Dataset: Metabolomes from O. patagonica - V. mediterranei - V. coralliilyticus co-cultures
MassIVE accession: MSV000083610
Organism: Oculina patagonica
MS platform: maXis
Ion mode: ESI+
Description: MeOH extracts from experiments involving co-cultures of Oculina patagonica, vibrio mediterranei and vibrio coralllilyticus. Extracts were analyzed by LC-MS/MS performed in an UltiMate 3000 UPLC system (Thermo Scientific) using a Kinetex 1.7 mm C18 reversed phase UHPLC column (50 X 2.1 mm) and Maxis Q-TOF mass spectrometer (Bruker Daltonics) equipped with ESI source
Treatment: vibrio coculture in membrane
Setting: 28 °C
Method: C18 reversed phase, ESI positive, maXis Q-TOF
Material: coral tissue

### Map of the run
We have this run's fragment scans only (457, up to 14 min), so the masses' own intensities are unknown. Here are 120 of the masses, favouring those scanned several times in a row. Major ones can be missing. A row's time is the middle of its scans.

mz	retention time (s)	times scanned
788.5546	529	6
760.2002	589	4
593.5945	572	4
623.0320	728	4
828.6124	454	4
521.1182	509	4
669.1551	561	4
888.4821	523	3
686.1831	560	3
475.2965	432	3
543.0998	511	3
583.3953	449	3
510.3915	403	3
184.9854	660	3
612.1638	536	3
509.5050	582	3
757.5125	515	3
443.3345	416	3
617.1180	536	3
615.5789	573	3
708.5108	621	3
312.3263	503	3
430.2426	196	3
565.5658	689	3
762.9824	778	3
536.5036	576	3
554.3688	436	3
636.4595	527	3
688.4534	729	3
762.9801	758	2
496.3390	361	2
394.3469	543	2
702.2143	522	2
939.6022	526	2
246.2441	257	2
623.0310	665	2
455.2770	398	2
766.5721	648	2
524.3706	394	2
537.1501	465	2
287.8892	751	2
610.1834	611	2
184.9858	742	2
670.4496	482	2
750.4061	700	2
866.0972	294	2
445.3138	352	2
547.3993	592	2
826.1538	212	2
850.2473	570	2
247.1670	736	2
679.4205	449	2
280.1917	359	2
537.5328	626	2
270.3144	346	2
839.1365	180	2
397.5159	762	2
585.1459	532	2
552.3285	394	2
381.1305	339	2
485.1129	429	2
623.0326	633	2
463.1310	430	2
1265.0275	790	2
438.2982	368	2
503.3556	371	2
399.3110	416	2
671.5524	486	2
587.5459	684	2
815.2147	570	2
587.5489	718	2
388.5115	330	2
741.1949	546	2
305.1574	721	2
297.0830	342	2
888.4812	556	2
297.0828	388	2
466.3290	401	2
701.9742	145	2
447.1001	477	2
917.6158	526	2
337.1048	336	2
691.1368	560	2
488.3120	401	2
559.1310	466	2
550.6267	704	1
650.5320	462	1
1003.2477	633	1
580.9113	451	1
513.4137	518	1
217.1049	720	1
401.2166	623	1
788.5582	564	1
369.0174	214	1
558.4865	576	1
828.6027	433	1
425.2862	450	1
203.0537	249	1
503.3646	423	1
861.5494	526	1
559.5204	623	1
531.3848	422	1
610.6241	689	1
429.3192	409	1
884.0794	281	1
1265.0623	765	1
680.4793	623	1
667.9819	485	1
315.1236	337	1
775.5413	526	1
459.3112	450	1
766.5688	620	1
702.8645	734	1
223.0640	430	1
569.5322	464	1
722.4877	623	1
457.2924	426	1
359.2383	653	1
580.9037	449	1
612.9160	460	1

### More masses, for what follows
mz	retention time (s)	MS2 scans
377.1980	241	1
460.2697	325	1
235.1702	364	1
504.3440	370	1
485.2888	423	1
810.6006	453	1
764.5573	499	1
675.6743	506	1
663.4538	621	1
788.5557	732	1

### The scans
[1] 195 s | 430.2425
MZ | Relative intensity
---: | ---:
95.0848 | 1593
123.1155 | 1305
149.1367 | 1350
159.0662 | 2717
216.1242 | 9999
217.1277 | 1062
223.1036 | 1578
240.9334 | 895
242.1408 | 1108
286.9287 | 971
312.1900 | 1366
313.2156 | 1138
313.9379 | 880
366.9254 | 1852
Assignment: [M+H]+ of C21H35NO8, probably COC(=O)CCC(=O)OCCN1C(C)(C)CC(OC(=O)CCC(=O)OC)CC1(C)C. This scan alone may not settle the call. Estimated probability 0.73.
Candidates for C21H35NO8 [M+H]+, with the chance of each: COC(=O)CCC(=O)OCCN1C(C)(C)CC(OC(=O)CCC(=O)OC)CC1(C)C, p=0.73 | other, p=0.27
Annotated peaks: 95.0848 = C7H11+ | 159.0662 = C7H11O4+ (piece *CCOC(=O)CCC(=O)OC) | 216.1242 = C10H18NO4+ | 242.1408 = C12H20NO4+

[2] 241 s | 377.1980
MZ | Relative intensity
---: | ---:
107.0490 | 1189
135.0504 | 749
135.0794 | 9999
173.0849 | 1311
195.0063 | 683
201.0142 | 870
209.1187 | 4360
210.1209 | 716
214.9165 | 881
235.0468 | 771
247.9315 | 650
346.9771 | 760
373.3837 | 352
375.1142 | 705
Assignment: [M+H]+ of C21H28O6, probably Bisphenol A bis(2,3-dihydroxypropyl) ether, CC(C)(c1ccc(OCC(O)CO)cc1)c1ccc(OCC(O)CO)cc1. This scan alone may not settle the call. Estimated probability 0.77.
Candidates for C21H28O6 [M+H]+, with the chance of each: Bisphenol A bis(2,3-dihydroxypropyl) ether, CC(C)(c1ccc(OCC(O)CO)cc1)c1ccc(OCC(O)CO)cc1, p=0.77 | other, p=0.23
Annotated peaks: 107.0490 = C7H7O+ | 135.0794 = C9H11O+ | 209.1187 = C12H17O3+ (piece *C(C)(C)c1ccc(OCC(O)CO)cc1)

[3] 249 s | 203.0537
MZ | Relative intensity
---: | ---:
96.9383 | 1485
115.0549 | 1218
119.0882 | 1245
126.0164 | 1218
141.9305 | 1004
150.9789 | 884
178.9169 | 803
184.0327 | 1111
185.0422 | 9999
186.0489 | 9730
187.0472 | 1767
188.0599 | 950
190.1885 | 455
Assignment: [M+H]+ of C12H10OS, probably Diphenylsulfoxide, [O-][S+](c1ccccc1)c1ccccc1. Estimated probability 0.71.
Candidates for C12H10OS [M+H]+, with the chance of each: Diphenylsulfoxide, [O-][S+](c1ccccc1)c1ccccc1, p=0.71 | other, p=0.29
Annotated peaks: 115.0549 = C9H7+ (loss of C3H4OS) | 185.0422 = C12H9S+ (loss of H2O)

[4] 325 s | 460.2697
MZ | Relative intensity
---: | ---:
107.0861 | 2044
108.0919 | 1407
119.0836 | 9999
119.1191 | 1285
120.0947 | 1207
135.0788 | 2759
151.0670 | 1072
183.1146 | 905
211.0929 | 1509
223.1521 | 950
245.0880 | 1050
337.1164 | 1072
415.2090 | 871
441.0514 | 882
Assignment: Tentatively N=C(N)c1ccc(OCCCC2CCN(CCCOc3ccc(C(=N)N)cc3)CC2)cc1 (C25H35N5O2, [M+Na]+). Estimated probability 0.65.
Candidates for C25H35N5O2 [M+Na]+, with the chance of each: N=C(N)c1ccc(OCCCC2CCN(CCCOc3ccc(C(=N)N)cc3)CC2)cc1, p=0.65 | other, p=0.35
Annotated peaks: 107.0861 = C8H11+ | 119.1191 = C5H15N2O+ | 135.0788 = C7H12NaO+ | 223.1521 = C9H20N4NaO+ | 415.2090 = C23H28N4NaO2+ (loss of C2H7N)

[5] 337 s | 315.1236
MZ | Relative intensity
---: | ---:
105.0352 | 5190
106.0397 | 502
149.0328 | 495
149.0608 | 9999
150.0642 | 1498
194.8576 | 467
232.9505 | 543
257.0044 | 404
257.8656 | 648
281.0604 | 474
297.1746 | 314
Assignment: [M+H]+ of C18H18O5, probably Diethylene glycol dibenzoate, O=C(OCCOCCOC(=O)c1ccccc1)c1ccccc1. This scan alone may not settle the call. Estimated probability 0.87.
Candidates for C18H18O5 [M+H]+, with the chance of each: Diethylene glycol dibenzoate, O=C(OCCOCCOC(=O)c1ccccc1)c1ccccc1, p=0.87 | other, p=0.13
Annotated peaks: 149.0608 = C9H9O2+ (piece *CCOC(=O)c1ccccc1)

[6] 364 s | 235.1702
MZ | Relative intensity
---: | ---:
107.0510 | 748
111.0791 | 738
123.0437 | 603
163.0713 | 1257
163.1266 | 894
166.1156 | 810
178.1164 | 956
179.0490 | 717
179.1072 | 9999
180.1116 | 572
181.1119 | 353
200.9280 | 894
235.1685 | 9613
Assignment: Tentatively 3,5-Ditert-butyl-4-hydroxybenzaldehyde, CC(C)(C)c1cc(C=O)cc(C(C)(C)C)c1O (C15H22O2, [M+H]+). This scan alone may not settle the call. Estimated probability 0.68.
Candidates for C15H22O2 [M+H]+, with the chance of each: 3,5-Ditert-butyl-4-hydroxybenzaldehyde, CC(C)(C)c1cc(C=O)cc(C(C)(C)C)c1O, p=0.68 | 3,5-Di-tert-butylsalicylaldehyde, CC(C)(C)c1cc(C=O)c(O)c(C(C)(C)C)c1, p=0.17 | other, p=0.15
Annotated peaks: 123.0437 = C7H7O2+ | 179.1072 = C11H15O2+ (loss of C4H8) | 235.1685 = C15H23O2+ (precursor)

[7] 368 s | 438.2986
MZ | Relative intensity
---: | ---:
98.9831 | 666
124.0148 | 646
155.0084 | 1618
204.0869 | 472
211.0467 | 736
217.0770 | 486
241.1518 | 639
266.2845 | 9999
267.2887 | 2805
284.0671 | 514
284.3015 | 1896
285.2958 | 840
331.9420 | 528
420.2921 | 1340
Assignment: A weak lead: LPE O-16:1, C21H44NO6P, [M+H]+. This scan alone may not settle the call. Estimated probability 0.70.
Annotated peaks: 98.9831 = H4O4P+ | 124.0148 = C2H7NO3P+ | 266.2845 = C18H36N+

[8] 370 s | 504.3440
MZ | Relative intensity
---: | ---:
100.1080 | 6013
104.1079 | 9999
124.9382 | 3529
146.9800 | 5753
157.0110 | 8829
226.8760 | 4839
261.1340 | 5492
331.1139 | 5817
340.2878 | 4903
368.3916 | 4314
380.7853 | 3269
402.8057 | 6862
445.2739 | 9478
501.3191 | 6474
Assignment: A weak lead: LPC 18:1, C26H52NO7P, [M+H-H2O]+.

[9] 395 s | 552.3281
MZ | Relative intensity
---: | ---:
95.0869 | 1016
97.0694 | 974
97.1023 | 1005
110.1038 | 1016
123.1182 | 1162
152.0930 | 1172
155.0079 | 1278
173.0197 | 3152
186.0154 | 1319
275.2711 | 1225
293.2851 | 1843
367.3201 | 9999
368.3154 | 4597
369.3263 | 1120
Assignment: A weak lead: LPS 20:1, C26H50NO9P, [M+H]+. Estimated probability 0.64.
Annotated peaks: 95.0869 = C7H11+ | 97.1023 = C7H13+ | 123.1182 = C9H15+ | 152.0930 = C5H14NO4+ | 173.0197 = C3H10O6P+ | 186.0154 = C3H9NO6P+ | 293.2851 = C20H37O+ | 367.3201 = C23H43O3+ | 368.3154 = C22H42NO3+

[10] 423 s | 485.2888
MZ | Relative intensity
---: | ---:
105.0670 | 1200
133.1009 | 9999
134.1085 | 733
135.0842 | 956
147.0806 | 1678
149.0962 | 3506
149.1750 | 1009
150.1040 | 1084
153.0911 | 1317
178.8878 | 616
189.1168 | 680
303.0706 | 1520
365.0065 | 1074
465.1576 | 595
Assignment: [M+H]+ of C29H40O6, probably CCCc1ccc(C2OC(C(O)CO)C3OC(c4ccc(CCC)cc4)OC(CCC)C3O2)cc1. Estimated probability 0.81.
Candidates for C29H40O6 [M+H]+, with the chance of each: CCCc1ccc(C2OC(C(O)CO)C3OC(c4ccc(CCC)cc4)OC(CCC)C3O2)cc1, p=0.81 | other, p=0.19
Annotated peaks: 133.1009 = C10H13+ | 147.0806 = C10H11O+ | 149.0962 = C10H13O+ | 153.0911 = C9H13O2+

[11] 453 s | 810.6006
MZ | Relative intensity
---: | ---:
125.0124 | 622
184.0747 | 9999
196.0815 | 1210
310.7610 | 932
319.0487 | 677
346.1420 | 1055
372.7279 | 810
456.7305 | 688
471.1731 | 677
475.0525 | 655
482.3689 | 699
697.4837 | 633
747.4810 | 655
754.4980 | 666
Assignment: [M+H]+ of PC 38:4, C46H84NO8P (rule-based lipid annotation).
Annotated peaks: 697.4837 = C39H70O8P+

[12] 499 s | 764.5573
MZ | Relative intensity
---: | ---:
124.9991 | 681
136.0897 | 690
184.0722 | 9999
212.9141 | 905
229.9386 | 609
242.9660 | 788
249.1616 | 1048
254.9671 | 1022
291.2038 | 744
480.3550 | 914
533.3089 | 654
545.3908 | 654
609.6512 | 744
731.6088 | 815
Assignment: Level 3: PC O-36:6 | C44H78NO7P | [M+H]+. Sum composition; the individual chains are not resolved.
Annotated peaks: 124.9991 = C2H6O4P+ | 184.0722 = C5H15NO4P+ | 249.1616 = C12H26O3P+

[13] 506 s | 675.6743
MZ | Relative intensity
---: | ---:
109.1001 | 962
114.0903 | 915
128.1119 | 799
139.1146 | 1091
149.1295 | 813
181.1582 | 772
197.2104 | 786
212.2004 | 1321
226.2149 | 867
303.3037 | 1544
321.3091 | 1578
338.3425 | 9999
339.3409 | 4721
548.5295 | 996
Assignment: A weak lead: FA 22:1 amide, C22H43NO, [2M+H]+. Another ion of the same compound would help confirm this. Estimated probability 0.55.
Annotated peaks: 109.1001 = C8H13+ | 114.0903 = C6H12NO+ | 149.1295 = C6H17N2O2+ | 181.1582 = C12H21O+ | 212.2004 = C13H26NO+ | 226.2149 = C14H28NO+ | 303.3037 = C22H39+ | 338.3425 = C22H44NO+

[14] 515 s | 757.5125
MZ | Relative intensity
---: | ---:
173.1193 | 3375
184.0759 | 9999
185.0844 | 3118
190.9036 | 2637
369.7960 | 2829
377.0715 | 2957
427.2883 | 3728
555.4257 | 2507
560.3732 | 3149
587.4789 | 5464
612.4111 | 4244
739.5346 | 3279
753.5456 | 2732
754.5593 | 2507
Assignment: Probably LPS 34:5, C40H70NO9P, as [M+NH4]+.

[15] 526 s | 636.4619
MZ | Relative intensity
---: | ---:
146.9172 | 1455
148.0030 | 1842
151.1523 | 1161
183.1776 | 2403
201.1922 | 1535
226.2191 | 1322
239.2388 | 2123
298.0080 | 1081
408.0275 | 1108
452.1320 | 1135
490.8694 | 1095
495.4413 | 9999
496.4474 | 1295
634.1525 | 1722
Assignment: Level 3: PE 28:0 | C33H66NO8P | [M+H]+. Only the total of carbons and double bonds is known.
Annotated peaks: 239.2388 = C16H31O+ | 495.4413 = C31H59O4+

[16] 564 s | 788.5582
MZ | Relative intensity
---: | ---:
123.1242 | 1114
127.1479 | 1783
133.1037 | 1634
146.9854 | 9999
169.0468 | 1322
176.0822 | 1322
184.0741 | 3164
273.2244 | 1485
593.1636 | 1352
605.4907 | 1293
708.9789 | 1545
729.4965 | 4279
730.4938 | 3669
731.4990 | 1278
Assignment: A weak lead: PC 38:6, C46H80NO8P, [M+H-H2O]+. Estimated probability 0.58.
Annotated peaks: 127.1479 = C9H19+ | 146.9854 = C4H4O4P+ | 184.0741 = C5H15NO4P+

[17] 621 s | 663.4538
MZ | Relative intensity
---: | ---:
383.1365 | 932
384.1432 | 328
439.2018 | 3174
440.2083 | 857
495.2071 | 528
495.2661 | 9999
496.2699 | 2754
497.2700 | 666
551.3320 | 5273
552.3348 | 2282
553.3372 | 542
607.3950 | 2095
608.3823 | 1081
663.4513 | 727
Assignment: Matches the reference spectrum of Tris(2,4-di-tert-butylphenyl)phosphate. Formula C42H63O4P, ion [M+H]+, structure CC(C)(C)c1ccc(OP(=O)(Oc2ccc(C(C)(C)C)cc2C(C)(C)C)Oc2ccc(C(C)(C)C)cc2C(C)(C)C)c(C(C)(C)C)c1.
Annotated peaks: 439.2018 = C26H32O4P+ | 495.2661 = C30H40O4P+ | 551.3320 = C34H48O4P+ | 607.3950 = C38H56O4P+ (loss of C4H8) | 663.4513 = C42H64O4P+ (precursor)

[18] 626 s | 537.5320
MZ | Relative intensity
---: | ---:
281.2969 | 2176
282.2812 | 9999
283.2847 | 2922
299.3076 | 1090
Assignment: Tentatively N-[2-(hexadecanoylamino)ethyl]hexadecanamide, CCCCCCCCCCCCCCCC(=O)NCCNC(=O)CCCCCCCCCCCCCCC or a related isomer (C34H68N2O2, [M+H]+). This scan alone may not settle the call. Estimated probability 0.59.
Annotated peaks: 281.2969 = C18H37N2+ | 282.2812 = C18H36NO+ | 299.3076 = C18H39N2O+

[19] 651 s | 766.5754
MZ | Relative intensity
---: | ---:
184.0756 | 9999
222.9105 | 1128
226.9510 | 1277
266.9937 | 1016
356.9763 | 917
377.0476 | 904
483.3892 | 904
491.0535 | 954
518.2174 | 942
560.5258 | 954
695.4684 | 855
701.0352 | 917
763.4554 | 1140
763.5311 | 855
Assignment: [M+H]+ of PC O-36:5, C44H80NO7P (rule-based lipid annotation).
Annotated peaks: 184.0756 = C12H10NO+

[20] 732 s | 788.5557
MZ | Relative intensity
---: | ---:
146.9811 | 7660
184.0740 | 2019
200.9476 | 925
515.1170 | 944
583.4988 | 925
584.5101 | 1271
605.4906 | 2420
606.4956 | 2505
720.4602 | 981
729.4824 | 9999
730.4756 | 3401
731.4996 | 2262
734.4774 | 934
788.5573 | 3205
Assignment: A weak lead: PC O-38:8, C46H78NO7P, [M+H]+. Estimated probability 0.58.
Annotated peaks: 184.0740 = C5H15NO4P+ | 729.4824 = C43H70O7P+ (loss of C3H9N) | 730.4756 = C42H69NO7P+ (loss of C4H10) | 731.4996 = C43H72O7P+ (loss of C3H7N) | 788.5573 = C46H79NO7P+ (precursor)

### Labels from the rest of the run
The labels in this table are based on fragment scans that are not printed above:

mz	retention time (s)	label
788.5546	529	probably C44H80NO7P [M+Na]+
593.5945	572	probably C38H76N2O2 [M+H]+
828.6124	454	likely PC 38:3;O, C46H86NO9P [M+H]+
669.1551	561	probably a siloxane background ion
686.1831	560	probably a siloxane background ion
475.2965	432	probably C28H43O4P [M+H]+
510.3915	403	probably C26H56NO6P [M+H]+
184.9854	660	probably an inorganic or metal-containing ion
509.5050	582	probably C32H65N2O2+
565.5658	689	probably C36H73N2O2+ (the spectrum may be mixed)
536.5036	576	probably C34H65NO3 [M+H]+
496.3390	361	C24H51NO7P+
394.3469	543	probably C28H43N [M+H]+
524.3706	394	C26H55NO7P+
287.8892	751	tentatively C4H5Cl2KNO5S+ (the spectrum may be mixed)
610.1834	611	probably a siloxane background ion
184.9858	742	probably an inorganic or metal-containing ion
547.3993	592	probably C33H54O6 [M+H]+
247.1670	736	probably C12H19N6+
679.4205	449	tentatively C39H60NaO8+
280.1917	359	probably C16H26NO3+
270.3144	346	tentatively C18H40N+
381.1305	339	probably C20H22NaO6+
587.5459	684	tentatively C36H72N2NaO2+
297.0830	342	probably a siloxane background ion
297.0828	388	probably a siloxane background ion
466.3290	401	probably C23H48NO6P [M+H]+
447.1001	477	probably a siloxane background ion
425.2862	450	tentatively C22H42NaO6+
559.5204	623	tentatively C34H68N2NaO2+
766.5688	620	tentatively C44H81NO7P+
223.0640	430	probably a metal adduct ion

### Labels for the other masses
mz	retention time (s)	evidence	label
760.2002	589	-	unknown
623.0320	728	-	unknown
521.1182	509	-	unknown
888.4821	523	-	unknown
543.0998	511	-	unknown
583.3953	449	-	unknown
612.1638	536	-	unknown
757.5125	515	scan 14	likely LPS 34:5, C40H70NO9P [M+NH4]+
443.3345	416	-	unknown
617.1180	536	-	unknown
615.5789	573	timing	probably [M+Na]+ of the molecule that gives 593.5945 (C38H76N2O2)
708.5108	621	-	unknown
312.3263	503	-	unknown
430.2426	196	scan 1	likely COC(=O)CCC(=O)OCCN1C(C)(C)CC(OC(=O)CCC(=O)OC)CC1(C)C, C21H35NO8 [M+H]+, usually a lab contaminant
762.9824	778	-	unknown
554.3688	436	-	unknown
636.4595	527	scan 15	PE 28:0, C33H66NO8P [M+H]+
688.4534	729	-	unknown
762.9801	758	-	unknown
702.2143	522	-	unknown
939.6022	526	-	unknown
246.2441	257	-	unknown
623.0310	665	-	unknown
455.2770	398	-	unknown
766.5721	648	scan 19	PC O-36:5, C44H80NO7P [M+H]+
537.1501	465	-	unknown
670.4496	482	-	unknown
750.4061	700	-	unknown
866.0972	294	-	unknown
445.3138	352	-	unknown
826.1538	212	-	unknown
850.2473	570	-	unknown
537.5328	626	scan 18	tentatively N-[2-(hexadecanoylamino)ethyl]hexadecanamide or an isomer, C34H68N2O2 [M+H]+, usually a lab contaminant
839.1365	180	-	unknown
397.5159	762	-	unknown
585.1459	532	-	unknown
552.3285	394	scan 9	tentatively LPS 20:1, C26H50NO9P [M+H]+
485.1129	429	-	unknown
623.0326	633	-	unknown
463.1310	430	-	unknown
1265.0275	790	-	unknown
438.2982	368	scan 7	tentatively LPE O-16:1, C21H44NO6P [M+H]+
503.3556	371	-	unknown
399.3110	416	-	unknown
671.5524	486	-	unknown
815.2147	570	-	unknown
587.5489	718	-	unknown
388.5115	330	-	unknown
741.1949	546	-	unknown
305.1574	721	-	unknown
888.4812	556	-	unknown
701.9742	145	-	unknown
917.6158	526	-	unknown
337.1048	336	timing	probably [M+Na]+ of the molecule that gives 315.1236 (likely Diethylene glycol dibenzoate), usually a lab contaminant
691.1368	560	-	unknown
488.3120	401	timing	probably [M+Na]+ of the molecule that gives 466.3290 (C23H48NO6P)
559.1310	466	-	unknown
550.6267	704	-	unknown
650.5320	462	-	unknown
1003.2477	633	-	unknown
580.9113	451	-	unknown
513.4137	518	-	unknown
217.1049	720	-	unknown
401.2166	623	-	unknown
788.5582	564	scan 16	tentatively PC 38:6, C46H80NO8P [M+H-H2O]+
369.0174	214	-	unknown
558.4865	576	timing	probably [M+Na]+ of the molecule that gives 536.5036 (C34H65NO3)
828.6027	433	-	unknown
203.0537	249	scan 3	likely Diphenylsulfoxide, C12H10OS [M+H]+, usually a lab contaminant
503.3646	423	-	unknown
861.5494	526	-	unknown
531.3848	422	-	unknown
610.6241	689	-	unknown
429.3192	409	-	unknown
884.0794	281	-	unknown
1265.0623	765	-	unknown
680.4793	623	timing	probably [M+NH4]+ of the molecule that gives 663.4538 (putatively Tris(2,4-di-tert-butylphenyl)phosphate), usually a lab contaminant
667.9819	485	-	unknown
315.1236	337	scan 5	likely Diethylene glycol dibenzoate, C18H18O5 [M+H]+, usually a lab contaminant
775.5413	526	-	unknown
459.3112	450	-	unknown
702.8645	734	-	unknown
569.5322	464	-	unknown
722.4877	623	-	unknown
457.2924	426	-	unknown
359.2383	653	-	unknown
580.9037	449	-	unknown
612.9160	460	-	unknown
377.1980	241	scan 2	likely Bisphenol A bis(2,3-dihydroxypropyl) ether, C21H28O6 [M+H]+, usually a lab contaminant
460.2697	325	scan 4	tentatively N=C(N)c1ccc(OCCCC2CCN(CCCOc3ccc(C(=N)N)cc3)CC2)cc1, C25H35N5O2 [M+Na]+
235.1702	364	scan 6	tentatively 3,5-Ditert-butyl-4-hydroxybenzaldehyde, C15H22O2 [M+H]+, usually a lab contaminant
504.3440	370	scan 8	tentatively LPC 18:1, C26H52NO7P [M+H-H2O]+
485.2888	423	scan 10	likely CCCc1ccc(C2OC(C(O)CO)C3OC(c4ccc(CCC)cc4)OC(CCC)C3O2)cc1, C29H40O6 [M+H]+
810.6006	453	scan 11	PC 38:4, C46H84NO8P [M+H]+
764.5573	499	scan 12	PC O-36:6, C44H78NO7P [M+H]+
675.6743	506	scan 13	tentatively FA 22:1 amide, C22H43NO [2M+H]+, usually a lab contaminant
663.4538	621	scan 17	putatively Tris(2,4-di-tert-butylphenyl)phosphate, C42H63O4P [M+H]+, usually a lab contaminant
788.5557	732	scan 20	tentatively PC O-38:8, C46H78NO7P [M+H]+

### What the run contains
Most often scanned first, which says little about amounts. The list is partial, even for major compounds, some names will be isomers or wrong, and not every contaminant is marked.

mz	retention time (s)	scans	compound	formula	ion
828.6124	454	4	likely PC 38:3;O	C46H86NO9P	[M+H]+
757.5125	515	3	likely LPS 34:5	C40H70NO9P	[M+NH4]+
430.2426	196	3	likely COC(=O)CCC(=O)OCCN1C(C)(C)CC(OC(=O)CCC(=O)OC)CC1(C)C, usually a lab contaminant	C21H35NO8	[M+H]+
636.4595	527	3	PE 28:0	C33H66NO8P	[M+H]+
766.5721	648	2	PC O-36:5	C44H80NO7P	[M+H]+
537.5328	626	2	tentatively N-[2-(hexadecanoylamino)ethyl]hexadecanamide or an isomer, usually a lab contaminant	C34H68N2O2	[M+H]+
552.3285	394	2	tentatively LPS 20:1	C26H50NO9P	[M+H]+
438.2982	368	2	tentatively LPE O-16:1	C21H44NO6P	[M+H]+
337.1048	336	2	likely Diethylene glycol dibenzoate, usually a lab contaminant	C18H18O5	probably [M+Na]+
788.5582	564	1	tentatively PC 38:6	C46H80NO8P	[M+H-H2O]+
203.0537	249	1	likely Diphenylsulfoxide, usually a lab contaminant	C12H10OS	[M+H]+
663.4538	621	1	putatively Tris(2,4-di-tert-butylphenyl)phosphate, usually a lab contaminant	C42H63O4P	[M+H]+
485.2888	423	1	likely CCCc1ccc(C2OC(C(O)CO)C3OC(c4ccc(CCC)cc4)OC(CCC)C3O2)cc1	C29H40O6	[M+H]+
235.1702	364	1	tentatively 3,5-Ditert-butyl-4-hydroxybenzaldehyde, usually a lab contaminant	C15H22O2	[M+H]+
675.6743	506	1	tentatively FA 22:1 amide, usually a lab contaminant	C22H43NO	[2M+H]+
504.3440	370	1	tentatively LPC 18:1	C26H52NO7P	[M+H-H2O]+
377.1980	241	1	likely Bisphenol A bis(2,3-dihydroxypropyl) ether, usually a lab contaminant	C21H28O6	[M+H]+
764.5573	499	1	PC O-36:6	C44H78NO7P	[M+H]+
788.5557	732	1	tentatively PC O-38:8	C46H78NO7P	[M+H]+
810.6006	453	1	PC 38:4	C46H84NO8P	[M+H]+
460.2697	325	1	tentatively N=C(N)c1ccc(OCCCC2CCN(CCCOc3ccc(C(=N)N)cc3)CC2)cc1	C25H35N5O2	[M+Na]+